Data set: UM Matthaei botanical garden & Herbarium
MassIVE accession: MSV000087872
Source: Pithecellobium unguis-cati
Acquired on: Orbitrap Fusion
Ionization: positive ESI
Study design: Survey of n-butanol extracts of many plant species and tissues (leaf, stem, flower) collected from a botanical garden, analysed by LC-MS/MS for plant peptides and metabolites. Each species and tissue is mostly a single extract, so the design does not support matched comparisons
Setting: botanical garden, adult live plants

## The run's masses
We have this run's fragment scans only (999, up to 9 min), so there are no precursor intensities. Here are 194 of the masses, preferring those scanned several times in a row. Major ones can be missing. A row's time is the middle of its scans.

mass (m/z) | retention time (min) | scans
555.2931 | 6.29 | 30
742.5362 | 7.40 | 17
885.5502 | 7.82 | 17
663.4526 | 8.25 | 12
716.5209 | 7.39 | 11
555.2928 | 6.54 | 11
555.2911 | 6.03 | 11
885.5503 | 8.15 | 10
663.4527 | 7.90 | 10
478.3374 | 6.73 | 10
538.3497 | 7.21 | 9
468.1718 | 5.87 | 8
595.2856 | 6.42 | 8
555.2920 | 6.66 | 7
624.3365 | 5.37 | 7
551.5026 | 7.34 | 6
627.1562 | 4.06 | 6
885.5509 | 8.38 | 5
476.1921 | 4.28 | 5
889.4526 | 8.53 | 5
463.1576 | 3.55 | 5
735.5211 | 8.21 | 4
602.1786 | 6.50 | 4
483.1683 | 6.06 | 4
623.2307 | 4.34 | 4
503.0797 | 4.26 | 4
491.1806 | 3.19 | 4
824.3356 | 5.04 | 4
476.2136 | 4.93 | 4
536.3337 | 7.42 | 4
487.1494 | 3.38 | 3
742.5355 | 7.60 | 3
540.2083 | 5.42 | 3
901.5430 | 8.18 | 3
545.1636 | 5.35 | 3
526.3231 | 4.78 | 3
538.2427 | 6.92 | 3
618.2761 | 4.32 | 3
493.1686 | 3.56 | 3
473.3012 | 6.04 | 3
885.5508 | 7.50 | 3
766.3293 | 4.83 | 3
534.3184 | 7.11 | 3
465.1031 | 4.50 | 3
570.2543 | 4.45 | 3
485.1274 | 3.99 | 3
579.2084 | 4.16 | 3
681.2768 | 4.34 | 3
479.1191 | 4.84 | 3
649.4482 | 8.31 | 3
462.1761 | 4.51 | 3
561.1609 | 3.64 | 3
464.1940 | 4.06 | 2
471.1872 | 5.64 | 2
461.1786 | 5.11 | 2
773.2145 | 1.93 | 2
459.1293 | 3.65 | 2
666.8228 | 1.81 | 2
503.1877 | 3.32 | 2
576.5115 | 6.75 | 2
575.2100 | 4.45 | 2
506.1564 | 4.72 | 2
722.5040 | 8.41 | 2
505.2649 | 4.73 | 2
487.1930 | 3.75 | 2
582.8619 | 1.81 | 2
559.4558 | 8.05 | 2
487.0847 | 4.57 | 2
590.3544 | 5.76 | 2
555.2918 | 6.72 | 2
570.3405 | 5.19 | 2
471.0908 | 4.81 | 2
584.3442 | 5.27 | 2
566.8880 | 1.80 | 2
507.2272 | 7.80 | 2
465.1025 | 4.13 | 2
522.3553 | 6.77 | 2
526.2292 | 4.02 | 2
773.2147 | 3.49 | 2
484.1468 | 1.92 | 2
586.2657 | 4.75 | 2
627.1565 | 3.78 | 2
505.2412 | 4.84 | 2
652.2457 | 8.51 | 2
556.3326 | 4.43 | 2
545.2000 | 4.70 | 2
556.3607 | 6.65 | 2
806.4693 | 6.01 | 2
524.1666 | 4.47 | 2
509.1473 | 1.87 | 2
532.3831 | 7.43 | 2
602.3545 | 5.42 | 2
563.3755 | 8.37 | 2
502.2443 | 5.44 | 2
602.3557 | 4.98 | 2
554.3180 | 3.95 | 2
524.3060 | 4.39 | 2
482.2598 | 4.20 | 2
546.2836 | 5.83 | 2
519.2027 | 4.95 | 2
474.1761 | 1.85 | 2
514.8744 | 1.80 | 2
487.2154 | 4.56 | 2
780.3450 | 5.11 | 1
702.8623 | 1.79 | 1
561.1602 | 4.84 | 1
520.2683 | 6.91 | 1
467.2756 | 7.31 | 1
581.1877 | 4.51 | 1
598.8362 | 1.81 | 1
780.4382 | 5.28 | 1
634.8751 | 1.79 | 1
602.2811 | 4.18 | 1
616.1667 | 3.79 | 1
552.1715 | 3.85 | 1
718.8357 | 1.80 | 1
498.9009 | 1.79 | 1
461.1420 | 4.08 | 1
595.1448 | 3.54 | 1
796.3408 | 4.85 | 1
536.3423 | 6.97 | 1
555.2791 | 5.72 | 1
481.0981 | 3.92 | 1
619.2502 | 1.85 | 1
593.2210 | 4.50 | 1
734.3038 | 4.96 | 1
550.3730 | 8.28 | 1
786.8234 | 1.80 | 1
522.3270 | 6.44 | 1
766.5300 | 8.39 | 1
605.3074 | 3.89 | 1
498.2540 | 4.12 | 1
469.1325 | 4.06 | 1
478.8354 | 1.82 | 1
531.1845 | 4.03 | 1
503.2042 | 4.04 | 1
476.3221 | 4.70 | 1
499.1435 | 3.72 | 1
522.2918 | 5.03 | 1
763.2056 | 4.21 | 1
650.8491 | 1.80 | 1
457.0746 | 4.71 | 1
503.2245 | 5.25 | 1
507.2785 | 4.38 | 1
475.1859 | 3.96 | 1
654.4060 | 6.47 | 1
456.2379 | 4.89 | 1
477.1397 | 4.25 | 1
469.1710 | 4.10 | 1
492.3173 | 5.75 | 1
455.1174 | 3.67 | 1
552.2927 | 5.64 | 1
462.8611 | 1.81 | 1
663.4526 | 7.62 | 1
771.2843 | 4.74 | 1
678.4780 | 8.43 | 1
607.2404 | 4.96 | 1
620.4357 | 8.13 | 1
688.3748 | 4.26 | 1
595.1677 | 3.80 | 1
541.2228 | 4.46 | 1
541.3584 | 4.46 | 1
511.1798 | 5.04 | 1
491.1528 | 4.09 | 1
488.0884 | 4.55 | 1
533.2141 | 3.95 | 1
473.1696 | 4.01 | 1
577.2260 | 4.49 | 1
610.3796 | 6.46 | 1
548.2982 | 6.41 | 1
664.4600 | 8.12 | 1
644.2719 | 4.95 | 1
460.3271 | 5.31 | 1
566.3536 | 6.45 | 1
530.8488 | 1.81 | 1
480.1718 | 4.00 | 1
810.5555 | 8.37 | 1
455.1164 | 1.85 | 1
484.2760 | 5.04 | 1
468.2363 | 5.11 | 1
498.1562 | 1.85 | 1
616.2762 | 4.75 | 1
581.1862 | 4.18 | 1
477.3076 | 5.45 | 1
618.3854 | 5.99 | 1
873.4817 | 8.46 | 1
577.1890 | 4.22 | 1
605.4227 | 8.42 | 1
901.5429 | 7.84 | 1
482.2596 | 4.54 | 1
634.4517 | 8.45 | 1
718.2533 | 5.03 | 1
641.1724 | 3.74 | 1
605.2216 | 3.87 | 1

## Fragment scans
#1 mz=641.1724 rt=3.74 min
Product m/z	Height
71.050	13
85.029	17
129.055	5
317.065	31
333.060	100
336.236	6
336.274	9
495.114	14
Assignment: Likely RH-Mpap, COc1cc(O)c2c(=O)c(OC3OC(CO)C(O)C(O)C3OC3OC(CO)C(O)C(O)C3O)c(-c3ccc(O)c(O)c3)oc2c1 or a close isomer (C28H32O17, [M+H]+). Class: Flavonoids.
Annotated peaks: m/z 495.114 C22H23O13+; m/z 333.060 C16H13O8+; m/z 317.065 C16H13O7+; m/z 129.055 C6H9O3+; m/z 85.029 C4H5O2+; m/z 71.050 C4H7O+

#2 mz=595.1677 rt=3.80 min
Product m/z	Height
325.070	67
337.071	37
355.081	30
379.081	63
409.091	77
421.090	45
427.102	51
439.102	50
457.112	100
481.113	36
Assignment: Neutral formula C27H30O15 ([M+H]+); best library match Vicenin 2, SMILES O=c1cc(-c2ccc(O)cc2)oc2c(C3OC(CO)C(O)C(O)C3O)c(O)c(C3OC(CO)C(O)C(O)C3O)c(O)c12. Isomers are not excluded. Class: Flavonoids.
Annotated peaks: m/z 481.113 C25H21O10+; m/z 457.112 C23H21O10+; m/z 427.102 C22H19O9+; m/z 355.081 C19H15O7+; m/z 337.071 C19H13O6+; m/z 325.070 C18H13O6+

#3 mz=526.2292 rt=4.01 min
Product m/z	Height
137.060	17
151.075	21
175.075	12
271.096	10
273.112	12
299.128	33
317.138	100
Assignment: [M+NH4]+ of C25H32O11; a weak lead is 4,7'-Epoxy-3'-methoxy-4',5,9,9'-lignanetetrol 9'-glucoside, COc1cc(C2Oc3c(O)cc(CCCO)cc3C2COC2OC(CO)C(O)C(O)C2O)ccc1O or something close to it. Class: 2-arylbenzofuran flavonoids.
Annotated peaks: m/z 317.138 C18H21O5+; m/z 299.128 C18H19O4+; m/z 273.112 C16H17O4+; m/z 271.096 C16H15O4+; m/z 175.075 C11H11O2+; m/z 151.075 C9H11O2+; m/z 137.060 C8H9O2+
Possible structures for C25H32O11 [M+NH4]+ (probability): 4,7'-Epoxy-3'-methoxy-4',5,9,9'-lignanetetrol 9'-glucoside, COc1cc(C2Oc3c(O)cc(CCCO)cc3C2COC2OC(CO)C(O)C(O)C2O)ccc1O (28%); Massonianoside D, COc1cc(C2Oc3c(O)cc(CCCO)cc3C2CO)ccc1OC1OC(CO)C(O)C(O)C1O (4%); something else (68%)

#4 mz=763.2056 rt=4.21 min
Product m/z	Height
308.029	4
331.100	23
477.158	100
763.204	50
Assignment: [M+Na]+ of C33H40O19: Clitorin, CC1OC(OCC2OC(Oc3c(-c4ccc(O)cc4)oc4cc(O)cc(O)c4c3=O)C(OC3OC(C)C(O)C(O)C3O)C(O)C2O)C(O)C(O)C1O, or an isomer much like it. Class: Flavonoids.
Annotated peaks: m/z 763.204 C33H40NaO19+ precursor; m/z 331.100 C12H20NaO9+
Possible structures for C33H40O19 [M+Na]+ (probability): Clitorin, CC1OC(OCC2OC(Oc3c(-c4ccc(O)cc4)oc4cc(O)cc(O)c4c3=O)C(OC3OC(C)C(O)C(O)C3O)C(O)C2O)C(O)C(O)C1O (22%); CC1OC(OCC2OC(Oc3c(-c4ccc(O)cc4)oc4cc(O)cc(O)c4c3=O)C(O)C(OC3OC(C)C(O)C(O)C3O)C2O)C(O)C(O)C1O (9%); something else (69%)

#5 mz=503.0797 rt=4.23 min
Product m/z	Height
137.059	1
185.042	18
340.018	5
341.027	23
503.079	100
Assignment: [M+Na]+ of C21H20O13; a weak lead is Myricetin-3-O-galactoside, O=c1c(OC2OC(CO)C(O)C(O)C2O)c(-c2cc(O)c(O)c(O)c2)oc2cc(O)cc(O)c12 or something close to it. Class: Flavonoids.
Annotated peaks: m/z 503.079 C21H20NaO13+ precursor; m/z 341.027 C15H10NaO8+; m/z 185.042 C6H10NaO5+; m/z 137.059 C8H9O2+

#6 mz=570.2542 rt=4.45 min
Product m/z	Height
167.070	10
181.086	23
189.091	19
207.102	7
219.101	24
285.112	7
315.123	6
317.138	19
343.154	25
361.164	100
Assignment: [M+NH4]+ of C27H36O12; a weak lead is COc1cc(C2Oc3c(OC)cc(CCCO)cc3C2COC2OC(CO)C(O)C(O)C2O)cc(OC)c1O or something close to it. Class: 2-arylbenzofuran flavonoids.
Annotated peaks: m/z 361.164 C20H25O6+; m/z 343.154 C20H23O5+; m/z 317.138 C18H21O5+; m/z 315.123 C18H19O5+; m/z 285.112 C17H17O4+; m/z 219.101 C13H15O3+; m/z 207.102 C12H15O3+; m/z 189.091 C12H13O2+; m/z 181.086 C10H13O3+; m/z 167.070 C9H11O3+

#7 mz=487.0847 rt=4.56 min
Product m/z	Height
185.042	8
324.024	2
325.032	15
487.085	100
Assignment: [M+Na]+ of C21H20O12; a weak lead is Hyperoside, O=c1c(OC2OC(CO)C(O)C(O)C2O)c(-c2ccc(O)c(O)c2)oc2cc(O)cc(O)c12 or something close to it. Class: Flavonoids.
Annotated peaks: m/z 487.085 C21H20NaO12+ precursor; m/z 325.032 C15H10NaO7+; m/z 324.024 C15H9NaO7+•; m/z 185.042 C6H10NaO5+

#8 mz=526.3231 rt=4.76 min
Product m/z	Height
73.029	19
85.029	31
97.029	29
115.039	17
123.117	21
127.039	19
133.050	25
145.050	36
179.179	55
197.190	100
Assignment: [M+NH4]+ of C24H44O11; a weak lead is CC(O)CCC1C(C)CC(OC2OC(COC3OCC(O)(CO)C3O)C(O)C(O)C2O)CC1(C)C or something close to it.
Annotated peaks: m/z 197.190 C13H25O+; m/z 179.179 C13H23+; m/z 145.050 C6H9O4+; m/z 133.050 C5H9O4+; m/z 127.039 C6H7O3+; m/z 123.117 C9H15+; m/z 115.039 C5H7O3+; m/z 97.029 C5H5O2+; m/z 85.029 C4H5O2+; m/z 73.029 C3H5O2+

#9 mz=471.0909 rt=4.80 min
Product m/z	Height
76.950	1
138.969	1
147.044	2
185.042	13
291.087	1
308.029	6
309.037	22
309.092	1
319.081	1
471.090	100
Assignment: Likely Kaempferol-3-O-glucoside, O=c1c(OC2OC(CO)C(O)C(O)C2O)c(-c2ccc(O)cc2)oc2cc(O)cc(O)c12 or a close isomer (C21H20O11, [M+Na]+). Class: Flavonoids.
Annotated peaks: m/z 471.090 C21H20NaO11+ precursor; m/z 309.037 C15H10NaO6+; m/z 308.029 C15H9NaO6+•; m/z 291.087 C15H15O6+; m/z 185.042 C6H10NaO5+; m/z 147.044 C9H7O2+

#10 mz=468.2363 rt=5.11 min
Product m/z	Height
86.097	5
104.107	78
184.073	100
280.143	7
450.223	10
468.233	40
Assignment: Tentatively the lipid LPC 12:2;O2 (C20H38NO9P, [M+H]+).
Annotated peaks: m/z 468.233 C20H39NO9P+ precursor; m/z 184.073 C5H15NO4P+; m/z 104.107 C5H14NO+; m/z 86.097 C5H12N+

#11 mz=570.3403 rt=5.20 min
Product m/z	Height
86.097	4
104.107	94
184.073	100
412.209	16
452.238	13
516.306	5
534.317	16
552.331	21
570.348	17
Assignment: Tentatively the lipid LPC 18:1;O3 (C26H52NO10P, [M+H]+).
Annotated peaks: m/z 570.348 C26H53NO10P+ precursor; m/z 552.331 C26H51NO9P+ (H2O lost); m/z 412.209 C17H35NO8P+; m/z 184.073 C5H15NO4P+; m/z 104.107 C5H14NO+; m/z 86.097 C5H12N+

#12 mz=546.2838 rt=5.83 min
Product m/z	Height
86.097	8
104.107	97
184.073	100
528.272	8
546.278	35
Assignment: Tentatively the lipid LPC 18:5;O2 (C26H44NO9P, [M+H]+).
Annotated peaks: m/z 546.278 C26H45NO9P+ precursor; m/z 528.272 C26H43NO8P+ (H2O lost); m/z 184.073 C5H15NO4P+; m/z 104.107 C5H14NO+; m/z 86.097 C5H12N+

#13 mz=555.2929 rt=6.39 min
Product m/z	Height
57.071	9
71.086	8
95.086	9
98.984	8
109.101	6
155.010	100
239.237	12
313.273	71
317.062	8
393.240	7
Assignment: Tentatively the lipid LPI 16:0 (C25H49O12P, [M+H-H2O]+).
Annotated peaks: m/z 393.240 C19H38O6P+; m/z 313.273 C19H37O3+; m/z 239.237 C16H31O+; m/z 155.010 C3H8O5P+; m/z 109.101 C8H13+; m/z 98.984 H4O4P+; m/z 95.086 C7H11+; m/z 71.086 C5H11+; m/z 57.071 C4H9+

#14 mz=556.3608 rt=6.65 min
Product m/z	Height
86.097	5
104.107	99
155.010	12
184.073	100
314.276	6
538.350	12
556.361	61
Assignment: Tentatively the lipid LPC 18:0;O2 (C26H54NO9P, [M+H]+).
Annotated peaks: m/z 556.361 C26H55NO9P+ precursor; m/z 538.350 C26H53NO8P+ (H2O lost); m/z 184.073 C5H15NO4P+; m/z 155.010 C3H8O5P+; m/z 104.107 C5H14NO+; m/z 86.097 C5H12N+

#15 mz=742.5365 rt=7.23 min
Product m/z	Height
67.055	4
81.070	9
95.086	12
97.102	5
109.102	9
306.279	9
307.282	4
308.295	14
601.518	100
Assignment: [M+H]+ of PE 36:3, C41H76NO8P (rule-based lipid annotation).
Annotated peaks: m/z 601.518 C39H69O4+; m/z 308.295 C20H38NO+; m/z 306.279 C20H36NO+; m/z 109.102 C8H13+; m/z 97.102 C7H13+; m/z 95.086 C7H11+; m/z 81.070 C6H9+; m/z 67.055 C5H7+

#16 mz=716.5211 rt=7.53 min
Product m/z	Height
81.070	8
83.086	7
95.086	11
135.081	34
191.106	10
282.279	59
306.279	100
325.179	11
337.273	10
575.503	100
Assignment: Fragments are those of a phosphatidylethanolamine. Mass fits PE 34:2, C39H74NO8P, as [M+H]+.
Annotated peaks: m/z 575.503 C37H67O4+; m/z 337.273 C21H37O3+; m/z 325.179 C14H30O6P+; m/z 306.279 C20H36NO+; m/z 282.279 C18H36NO+; m/z 191.106 C12H15O2+; m/z 135.081 C9H11O+; m/z 95.086 C7H11+; m/z 83.086 C6H11+; m/z 81.070 C6H9+

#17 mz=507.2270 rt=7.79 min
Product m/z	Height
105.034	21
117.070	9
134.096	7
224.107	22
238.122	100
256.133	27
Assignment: [M+H]+ of Asperphenamate (C32H30N2O4); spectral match. O=C(NC(COC(=O)C(Cc1ccccc1)NC(=O)c1ccccc1)Cc1ccccc1)c1ccccc1. (Organic acids and derivatives / Carboxylic acids and derivatives).
Annotated peaks: m/z 256.133 C16H18NO2+; m/z 238.122 C16H16NO+ (piece *CC(Cc1ccccc1)NC(=O)c1ccccc1); m/z 224.107 C15H14NO+ (piece *C(Cc1ccccc1)NC(=O)c1ccccc1); m/z 134.096 C9H12N+; m/z 117.070 C9H9+; m/z 105.034 C7H5O+ benzoyl

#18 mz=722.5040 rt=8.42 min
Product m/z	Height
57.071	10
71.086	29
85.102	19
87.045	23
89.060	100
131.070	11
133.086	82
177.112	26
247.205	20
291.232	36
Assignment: [M+NH4]+ of C37H68O12; a weak lead is CCCCCCCCCc1ccc(OCCOCCOCCOCCOCCOCCOCCOCCOCCOCCOCCO)cc1 or something close to it. Class: Phenol ethers.
Annotated peaks: m/z 291.232 C19H31O2+; m/z 247.205 C17H27O+; m/z 177.112 C8H17O4+; m/z 133.086 C6H13O3+; m/z 131.070 C6H11O3+; m/z 89.060 C4H9O2+; m/z 87.045 C4H7O2+; m/z 85.102 C6H13+; m/z 71.086 C5H11+; m/z 57.071 C4H9+
Possible structures for C37H68O12 [M+NH4]+ (probability): CCCCCCCCCc1ccc(OCCOCCOCCOCCOCCOCCOCCOCCOCCOCCOCCO)cc1 (37%); CCCCCCC(C)(C)c1ccc(OCCOCCOCCOCCOCCOCCOCCOCCOCCOCCOCCO)cc1 (11%); CCC(C)CCC(CC)c1ccc(OCCOCCOCCOCCOCCOCCOCCOCCOCCOCCOCCO)cc1 (6%); something else (46%)

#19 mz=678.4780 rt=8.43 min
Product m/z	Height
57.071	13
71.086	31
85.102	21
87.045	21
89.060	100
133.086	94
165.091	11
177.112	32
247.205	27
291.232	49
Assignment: [M+NH4]+ of C35H64O11; a weak lead is CCCCCCCCCc1ccc(OCCOCCOCCOCCOCCOCCOCCOCCOCCOCCO)cc1 or something close to it. Class: Phenol ethers.
Annotated peaks: m/z 291.232 C19H31O2+; m/z 247.205 C17H27O+; m/z 177.112 C8H17O4+; m/z 165.091 C10H13O2+; m/z 133.086 C6H13O3+; m/z 89.060 C4H9O2+; m/z 87.045 C4H7O2+; m/z 85.102 C6H13+; m/z 71.086 C5H11+; m/z 57.071 C4H9+
Possible structures for C35H64O11 [M+NH4]+ (probability): CCCCCCCCCc1ccc(OCCOCCOCCOCCOCCOCCOCCOCCOCCOCCO)cc1 (18%); CCCCCCC(C)(C)c1ccc(OCCOCCOCCOCCOCCOCCOCCOCCOCCOCCO)cc1 (14%); CC(C)CC(C)CC(C)c1ccc(OCCOCCOCCOCCOCCOCCOCCOCCOCCOCCO)cc1 (6%); something else (62%)

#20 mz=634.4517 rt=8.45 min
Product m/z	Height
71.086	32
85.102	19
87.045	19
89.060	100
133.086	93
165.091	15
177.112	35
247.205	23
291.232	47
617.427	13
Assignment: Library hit: Nonoxynol-9; C33H60O10; [M+NH4]+; CCCCCCCCCc1ccc(OCCOCCOCCOCCOCCOCCOCCOCCOCCO)cc1. Belongs to Benzenoids / Phenol ethers.
Annotated peaks: m/z 617.427 C33H61O10+ (NH3 lost); m/z 291.232 C19H31O2+ (piece *CCOCCOc1ccc(CCCCCCCCC)cc1); m/z 247.205 C17H27O+ (piece *CCOc1ccc(CCCCCCCCC)cc1); m/z 177.112 C8H17O4+ (piece *CCOCCOCCOCCO); m/z 165.091 C10H13O2+; m/z 133.086 C6H13O3+ (piece *CCOCCOCCO); m/z 89.060 C4H9O2+ (piece *CCOCCO); m/z 87.045 C4H7O2+; m/z 85.102 C6H13+ (piece *CCCCCC); m/z 71.086 C5H11+ (piece *CCCCC)

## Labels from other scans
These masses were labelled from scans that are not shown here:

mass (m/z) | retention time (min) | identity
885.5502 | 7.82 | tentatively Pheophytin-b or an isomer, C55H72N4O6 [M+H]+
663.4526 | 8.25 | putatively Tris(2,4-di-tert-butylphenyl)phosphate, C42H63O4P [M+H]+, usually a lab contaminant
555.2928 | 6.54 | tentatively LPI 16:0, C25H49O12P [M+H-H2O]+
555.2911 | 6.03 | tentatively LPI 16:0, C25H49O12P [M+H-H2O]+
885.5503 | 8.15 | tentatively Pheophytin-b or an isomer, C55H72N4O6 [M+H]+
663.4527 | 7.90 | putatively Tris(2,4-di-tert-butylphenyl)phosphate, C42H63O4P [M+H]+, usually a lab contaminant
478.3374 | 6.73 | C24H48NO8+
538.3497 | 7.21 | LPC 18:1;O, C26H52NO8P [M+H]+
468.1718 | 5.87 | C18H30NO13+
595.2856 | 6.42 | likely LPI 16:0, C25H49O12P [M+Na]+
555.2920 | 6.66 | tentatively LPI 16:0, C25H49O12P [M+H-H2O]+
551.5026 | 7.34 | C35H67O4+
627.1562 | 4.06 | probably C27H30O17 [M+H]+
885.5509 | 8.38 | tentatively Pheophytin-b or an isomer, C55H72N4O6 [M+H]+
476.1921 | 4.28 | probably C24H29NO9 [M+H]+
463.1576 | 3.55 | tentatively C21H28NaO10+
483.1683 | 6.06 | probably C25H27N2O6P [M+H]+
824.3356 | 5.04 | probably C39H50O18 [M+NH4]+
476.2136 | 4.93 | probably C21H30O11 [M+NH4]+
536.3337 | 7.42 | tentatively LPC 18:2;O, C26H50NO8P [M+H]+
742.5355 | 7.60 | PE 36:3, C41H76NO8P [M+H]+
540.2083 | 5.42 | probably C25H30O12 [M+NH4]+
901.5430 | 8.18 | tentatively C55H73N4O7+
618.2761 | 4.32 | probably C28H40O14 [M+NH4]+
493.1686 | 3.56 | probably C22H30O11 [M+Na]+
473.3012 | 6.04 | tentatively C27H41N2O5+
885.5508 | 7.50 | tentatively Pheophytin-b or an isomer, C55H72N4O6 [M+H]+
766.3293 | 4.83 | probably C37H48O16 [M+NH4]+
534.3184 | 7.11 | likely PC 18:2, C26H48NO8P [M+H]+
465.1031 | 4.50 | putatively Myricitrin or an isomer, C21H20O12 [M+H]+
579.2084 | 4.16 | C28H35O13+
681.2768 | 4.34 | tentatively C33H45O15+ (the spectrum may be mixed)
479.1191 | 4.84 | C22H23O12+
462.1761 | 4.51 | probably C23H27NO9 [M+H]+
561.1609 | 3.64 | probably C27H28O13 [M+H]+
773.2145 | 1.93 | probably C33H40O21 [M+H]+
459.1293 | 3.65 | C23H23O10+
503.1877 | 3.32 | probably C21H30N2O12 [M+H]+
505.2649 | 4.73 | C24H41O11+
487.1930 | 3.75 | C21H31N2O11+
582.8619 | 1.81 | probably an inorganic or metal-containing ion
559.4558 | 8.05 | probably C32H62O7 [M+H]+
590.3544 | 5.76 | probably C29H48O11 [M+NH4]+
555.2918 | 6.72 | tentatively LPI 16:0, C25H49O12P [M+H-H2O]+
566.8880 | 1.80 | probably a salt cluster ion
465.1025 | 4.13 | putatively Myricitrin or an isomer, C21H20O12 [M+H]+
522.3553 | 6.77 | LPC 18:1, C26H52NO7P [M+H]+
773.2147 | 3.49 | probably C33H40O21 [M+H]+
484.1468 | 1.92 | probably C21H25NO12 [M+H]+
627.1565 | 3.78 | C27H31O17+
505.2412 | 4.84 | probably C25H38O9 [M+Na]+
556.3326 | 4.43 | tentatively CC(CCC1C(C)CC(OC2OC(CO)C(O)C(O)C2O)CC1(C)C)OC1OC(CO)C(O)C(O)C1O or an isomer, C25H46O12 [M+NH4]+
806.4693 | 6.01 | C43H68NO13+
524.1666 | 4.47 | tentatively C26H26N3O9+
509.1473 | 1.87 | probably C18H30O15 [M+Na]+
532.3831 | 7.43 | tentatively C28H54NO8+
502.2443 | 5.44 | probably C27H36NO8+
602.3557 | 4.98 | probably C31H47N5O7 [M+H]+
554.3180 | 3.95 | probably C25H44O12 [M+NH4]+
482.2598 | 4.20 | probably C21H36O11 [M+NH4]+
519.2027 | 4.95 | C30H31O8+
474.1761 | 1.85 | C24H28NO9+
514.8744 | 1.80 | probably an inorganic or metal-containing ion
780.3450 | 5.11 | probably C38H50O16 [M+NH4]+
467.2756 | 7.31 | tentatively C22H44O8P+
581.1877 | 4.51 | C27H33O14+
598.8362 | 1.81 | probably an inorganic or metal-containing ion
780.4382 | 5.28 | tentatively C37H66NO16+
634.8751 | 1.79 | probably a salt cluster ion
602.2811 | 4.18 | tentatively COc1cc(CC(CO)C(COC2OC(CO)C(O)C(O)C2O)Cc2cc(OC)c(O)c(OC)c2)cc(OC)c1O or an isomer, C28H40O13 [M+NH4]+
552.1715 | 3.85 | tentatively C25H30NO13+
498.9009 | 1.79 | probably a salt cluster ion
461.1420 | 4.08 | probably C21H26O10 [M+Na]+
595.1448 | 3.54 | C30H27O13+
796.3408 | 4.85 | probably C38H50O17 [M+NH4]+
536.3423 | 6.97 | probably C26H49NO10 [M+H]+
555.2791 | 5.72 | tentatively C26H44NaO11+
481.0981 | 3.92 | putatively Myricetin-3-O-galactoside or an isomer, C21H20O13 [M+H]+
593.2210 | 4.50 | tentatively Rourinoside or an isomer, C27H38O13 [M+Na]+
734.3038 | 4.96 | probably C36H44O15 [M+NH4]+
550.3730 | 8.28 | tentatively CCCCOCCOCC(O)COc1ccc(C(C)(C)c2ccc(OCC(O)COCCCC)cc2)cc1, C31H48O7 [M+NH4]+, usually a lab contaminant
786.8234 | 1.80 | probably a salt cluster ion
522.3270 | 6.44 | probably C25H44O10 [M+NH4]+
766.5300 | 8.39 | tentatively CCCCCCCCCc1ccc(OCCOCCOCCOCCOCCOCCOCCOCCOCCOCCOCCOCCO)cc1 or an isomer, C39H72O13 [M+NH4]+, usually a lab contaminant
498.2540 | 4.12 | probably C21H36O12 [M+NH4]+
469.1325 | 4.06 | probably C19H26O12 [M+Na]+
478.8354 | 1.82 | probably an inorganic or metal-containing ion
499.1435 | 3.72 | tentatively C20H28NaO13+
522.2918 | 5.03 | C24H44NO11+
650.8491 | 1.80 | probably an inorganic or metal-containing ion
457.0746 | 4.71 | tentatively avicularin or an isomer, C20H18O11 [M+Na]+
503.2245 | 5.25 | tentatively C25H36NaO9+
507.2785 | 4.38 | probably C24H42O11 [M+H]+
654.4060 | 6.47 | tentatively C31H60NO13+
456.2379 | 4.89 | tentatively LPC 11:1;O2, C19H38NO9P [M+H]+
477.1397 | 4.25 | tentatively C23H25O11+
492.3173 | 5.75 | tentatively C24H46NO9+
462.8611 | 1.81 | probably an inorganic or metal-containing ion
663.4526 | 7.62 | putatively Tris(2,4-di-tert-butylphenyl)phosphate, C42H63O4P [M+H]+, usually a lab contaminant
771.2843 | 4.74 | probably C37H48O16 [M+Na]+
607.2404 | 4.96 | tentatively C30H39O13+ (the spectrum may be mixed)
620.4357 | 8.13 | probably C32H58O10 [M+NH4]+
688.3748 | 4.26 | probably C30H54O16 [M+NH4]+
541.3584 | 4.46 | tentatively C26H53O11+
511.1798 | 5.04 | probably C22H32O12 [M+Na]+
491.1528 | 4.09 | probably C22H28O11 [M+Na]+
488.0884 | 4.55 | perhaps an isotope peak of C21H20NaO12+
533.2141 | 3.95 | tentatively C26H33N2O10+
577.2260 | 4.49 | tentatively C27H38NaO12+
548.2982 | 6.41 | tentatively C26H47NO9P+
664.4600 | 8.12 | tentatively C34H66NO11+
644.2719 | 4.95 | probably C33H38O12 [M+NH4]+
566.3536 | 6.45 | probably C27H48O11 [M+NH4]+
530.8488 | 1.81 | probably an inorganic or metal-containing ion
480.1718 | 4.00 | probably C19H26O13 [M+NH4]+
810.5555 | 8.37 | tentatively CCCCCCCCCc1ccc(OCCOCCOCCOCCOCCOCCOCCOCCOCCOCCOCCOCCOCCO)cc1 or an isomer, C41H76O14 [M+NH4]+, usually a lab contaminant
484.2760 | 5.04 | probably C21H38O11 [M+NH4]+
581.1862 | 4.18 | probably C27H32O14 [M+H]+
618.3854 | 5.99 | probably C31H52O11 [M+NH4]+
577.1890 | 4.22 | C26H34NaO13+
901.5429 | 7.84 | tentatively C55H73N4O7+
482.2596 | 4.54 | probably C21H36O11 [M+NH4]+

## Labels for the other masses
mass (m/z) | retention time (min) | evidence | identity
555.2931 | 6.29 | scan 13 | tentatively LPI 16:0, C25H49O12P [M+H-H2O]+
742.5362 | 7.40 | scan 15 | PE 36:3, C41H76NO8P [M+H]+
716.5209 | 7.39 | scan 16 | PE 34:2, C39H74NO8P [M+H]+
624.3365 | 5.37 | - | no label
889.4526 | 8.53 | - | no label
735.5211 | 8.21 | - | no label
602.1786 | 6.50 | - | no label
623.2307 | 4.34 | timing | probably [M+Na]+ of the molecule that gives 618.2761 (C28H40O14)
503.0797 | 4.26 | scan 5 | tentatively Myricetin-3-O-galactoside or an isomer, C21H20O13 [M+Na]+
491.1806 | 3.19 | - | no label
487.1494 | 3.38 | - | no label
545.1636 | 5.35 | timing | probably [M+Na]+ of the molecule that gives 540.2083 (C25H30O12)
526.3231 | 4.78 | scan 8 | tentatively CC(O)CCC1C(C)CC(OC2OC(COC3OCC(O)(CO)C3O)C(O)C(O)C2O)CC1(C)C or an isomer, C24H44O11 [M+NH4]+
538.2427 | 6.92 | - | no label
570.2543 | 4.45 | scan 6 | tentatively COc1cc(C2Oc3c(OC)cc(CCCO)cc3C2COC2OC(CO)C(O)C(O)C2O)cc(OC)c1O or an isomer, C27H36O12 [M+NH4]+
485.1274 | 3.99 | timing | probably [M+Na]+ of the molecule that gives 480.1718 (C19H26O13)
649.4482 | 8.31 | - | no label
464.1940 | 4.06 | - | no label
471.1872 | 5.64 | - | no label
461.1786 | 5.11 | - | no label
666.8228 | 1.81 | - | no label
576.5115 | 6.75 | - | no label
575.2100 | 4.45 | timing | probably [M+Na]+ of the molecule that gives 570.2543 (C27H36O12)
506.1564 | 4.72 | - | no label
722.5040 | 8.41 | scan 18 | tentatively CCCCCCCCCc1ccc(OCCOCCOCCOCCOCCOCCOCCOCCOCCOCCOCCO)cc1 or an isomer, C37H68O12 [M+NH4]+, usually a lab contaminant
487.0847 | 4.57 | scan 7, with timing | tentatively Hyperoside or an isomer, C21H20O12 [M+Na]+, though it may just be [M+Na]+ of the molecule that gives 465.1031 (putatively Myricitrin or an isomer)
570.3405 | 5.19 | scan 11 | tentatively LPC 18:1;O3, C26H52NO10P [M+H]+
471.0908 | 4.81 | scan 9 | likely Kaempferol-3-O-glucoside or an isomer, C21H20O11 [M+Na]+
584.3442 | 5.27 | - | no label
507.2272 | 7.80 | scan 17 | putatively Asperphenamate, C32H30N2O4 [M+H]+
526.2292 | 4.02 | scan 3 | tentatively 4,7'-Epoxy-3'-methoxy-4',5,9,9'-lignanetetrol 9'-glucoside or an isomer, C25H32O11 [M+NH4]+
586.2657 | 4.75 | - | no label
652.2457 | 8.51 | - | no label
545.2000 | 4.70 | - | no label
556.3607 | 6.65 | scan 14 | tentatively LPC 18:0;O2, C26H54NO9P [M+H]+
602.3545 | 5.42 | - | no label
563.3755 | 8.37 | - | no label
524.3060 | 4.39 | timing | probably [M+NH4]+ of the molecule that gives 507.2785 (C24H42O11)
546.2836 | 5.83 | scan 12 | tentatively LPC 18:5;O2, C26H44NO9P [M+H]+
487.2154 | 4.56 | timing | probably [M+Na]+ of the molecule that gives 482.2596 (C21H36O11)
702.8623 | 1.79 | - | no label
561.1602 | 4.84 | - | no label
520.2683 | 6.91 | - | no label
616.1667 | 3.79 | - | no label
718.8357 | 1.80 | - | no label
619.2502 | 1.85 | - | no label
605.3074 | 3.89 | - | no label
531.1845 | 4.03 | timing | probably [M+Na]+ of the molecule that gives 526.2292 (C25H32O11)
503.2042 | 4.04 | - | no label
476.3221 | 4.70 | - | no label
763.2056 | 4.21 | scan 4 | Clitorin or an isomer, C33H40O19 [M+Na]+
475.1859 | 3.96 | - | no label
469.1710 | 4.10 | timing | probably [M+H]+ of the molecule that gives 491.1528 (C22H28O11)
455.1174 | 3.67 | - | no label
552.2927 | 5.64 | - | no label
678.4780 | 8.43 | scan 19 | tentatively CCCCCCCCCc1ccc(OCCOCCOCCOCCOCCOCCOCCOCCOCCOCCO)cc1 or an isomer, C35H64O11 [M+NH4]+, usually a lab contaminant
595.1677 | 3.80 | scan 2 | putatively Vicenin 2, C27H30O15 [M+H]+
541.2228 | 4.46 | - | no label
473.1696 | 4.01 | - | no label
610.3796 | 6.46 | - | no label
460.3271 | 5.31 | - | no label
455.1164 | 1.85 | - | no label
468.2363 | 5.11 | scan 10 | tentatively LPC 12:2;O2, C20H38NO9P [M+H]+
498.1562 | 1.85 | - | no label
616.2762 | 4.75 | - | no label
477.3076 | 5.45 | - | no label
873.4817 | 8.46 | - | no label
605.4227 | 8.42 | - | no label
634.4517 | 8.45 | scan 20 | putatively Nonoxynol-9, C33H60O10 [M+NH4]+, usually a lab contaminant
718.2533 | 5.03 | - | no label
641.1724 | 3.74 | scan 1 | likely RH-Mpap or an isomer, C28H32O17 [M+H]+
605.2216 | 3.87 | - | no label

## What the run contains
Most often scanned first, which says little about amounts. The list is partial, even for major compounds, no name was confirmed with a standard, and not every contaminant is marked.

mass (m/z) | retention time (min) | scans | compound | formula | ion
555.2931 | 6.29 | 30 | tentatively LPI 16:0 | C25H49O12P | [M+H-H2O]+
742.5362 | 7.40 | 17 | PE 36:3 | C41H76NO8P | [M+H]+
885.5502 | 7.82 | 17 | tentatively Pheophytin-b or an isomer | C55H72N4O6 | [M+H]+
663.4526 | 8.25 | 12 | putatively Tris(2,4-di-tert-butylphenyl)phosphate, usually a lab contaminant | C42H63O4P | [M+H]+
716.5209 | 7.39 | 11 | PE 34:2 | C39H74NO8P | [M+H]+
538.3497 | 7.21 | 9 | LPC 18:1;O | C26H52NO8P | [M+H]+
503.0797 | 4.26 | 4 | tentatively Myricetin-3-O-galactoside or an isomer | C21H20O13 | [M+Na]+
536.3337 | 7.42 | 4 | tentatively LPC 18:2;O | C26H50NO8P | [M+H]+
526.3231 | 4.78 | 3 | tentatively CC(O)CCC1C(C)CC(OC2OC(COC3OCC(O)(CO)C3O)C(O)C(O)C2O)CC1(C)C or an isomer | C24H44O11 | [M+NH4]+
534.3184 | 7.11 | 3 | likely PC 18:2 | C26H48NO8P | [M+H]+
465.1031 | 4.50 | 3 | putatively Myricitrin or an isomer | C21H20O12 | [M+H]+
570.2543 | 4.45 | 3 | tentatively COc1cc(C2Oc3c(OC)cc(CCCO)cc3C2COC2OC(CO)C(O)C(O)C2O)cc(OC)c1O or an isomer | C27H36O12 | [M+NH4]+
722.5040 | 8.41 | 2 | tentatively CCCCCCCCCc1ccc(OCCOCCOCCOCCOCCOCCOCCOCCOCCOCCOCCO)cc1 or an isomer, usually a lab contaminant | C37H68O12 | [M+NH4]+
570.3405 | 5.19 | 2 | tentatively LPC 18:1;O3 | C26H52NO10P | [M+H]+
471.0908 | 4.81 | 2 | likely Kaempferol-3-O-glucoside or an isomer | C21H20O11 | [M+Na]+
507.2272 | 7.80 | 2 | putatively Asperphenamate | C32H30N2O4 | [M+H]+
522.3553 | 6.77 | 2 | LPC 18:1 | C26H52NO7P | [M+H]+
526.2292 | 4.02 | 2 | tentatively 4,7'-Epoxy-3'-methoxy-4',5,9,9'-lignanetetrol 9'-glucoside or an isomer | C25H32O11 | [M+NH4]+
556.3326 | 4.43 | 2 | tentatively CC(CCC1C(C)CC(OC2OC(CO)C(O)C(O)C2O)CC1(C)C)OC1OC(CO)C(O)C(O)C1O or an isomer | C25H46O12 | [M+NH4]+
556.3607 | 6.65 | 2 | tentatively LPC 18:0;O2 | C26H54NO9P | [M+H]+
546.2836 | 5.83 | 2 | tentatively LPC 18:5;O2 | C26H44NO9P | [M+H]+
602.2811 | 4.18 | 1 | tentatively COc1cc(CC(CO)C(COC2OC(CO)C(O)C(O)C2O)Cc2cc(OC)c(O)c(OC)c2)cc(OC)c1O or an isomer | C28H40O13 | [M+NH4]+
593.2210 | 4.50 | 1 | tentatively Rourinoside or an isomer | C27H38O13 | [M+Na]+
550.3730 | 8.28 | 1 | tentatively CCCCOCCOCC(O)COc1ccc(C(C)(C)c2ccc(OCC(O)COCCCC)cc2)cc1, usually a lab contaminant | C31H48O7 | [M+NH4]+
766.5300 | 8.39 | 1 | tentatively CCCCCCCCCc1ccc(OCCOCCOCCOCCOCCOCCOCCOCCOCCOCCOCCOCCO)cc1 or an isomer, usually a lab contaminant | C39H72O13 | [M+NH4]+
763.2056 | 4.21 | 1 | Clitorin or an isomer | C33H40O19 | [M+Na]+
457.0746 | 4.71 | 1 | tentatively avicularin or an isomer | C20H18O11 | [M+Na]+
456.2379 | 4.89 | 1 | tentatively LPC 11:1;O2 | C19H38NO9P | [M+H]+
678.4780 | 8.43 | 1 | tentatively CCCCCCCCCc1ccc(OCCOCCOCCOCCOCCOCCOCCOCCOCCOCCO)cc1 or an isomer, usually a lab contaminant | C35H64O11 | [M+NH4]+
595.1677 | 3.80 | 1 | putatively Vicenin 2 | C27H30O15 | [M+H]+
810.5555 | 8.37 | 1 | tentatively CCCCCCCCCc1ccc(OCCOCCOCCOCCOCCOCCOCCOCCOCCOCCOCCOCCOCCO)cc1 or an isomer, usually a lab contaminant | C41H76O14 | [M+NH4]+
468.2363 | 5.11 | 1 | tentatively LPC 12:2;O2 | C20H38NO9P | [M+H]+
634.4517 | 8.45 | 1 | putatively Nonoxynol-9, usually a lab contaminant | C33H60O10 | [M+NH4]+
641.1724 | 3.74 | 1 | likely RH-Mpap or an isomer | C28H32O17 | [M+H]+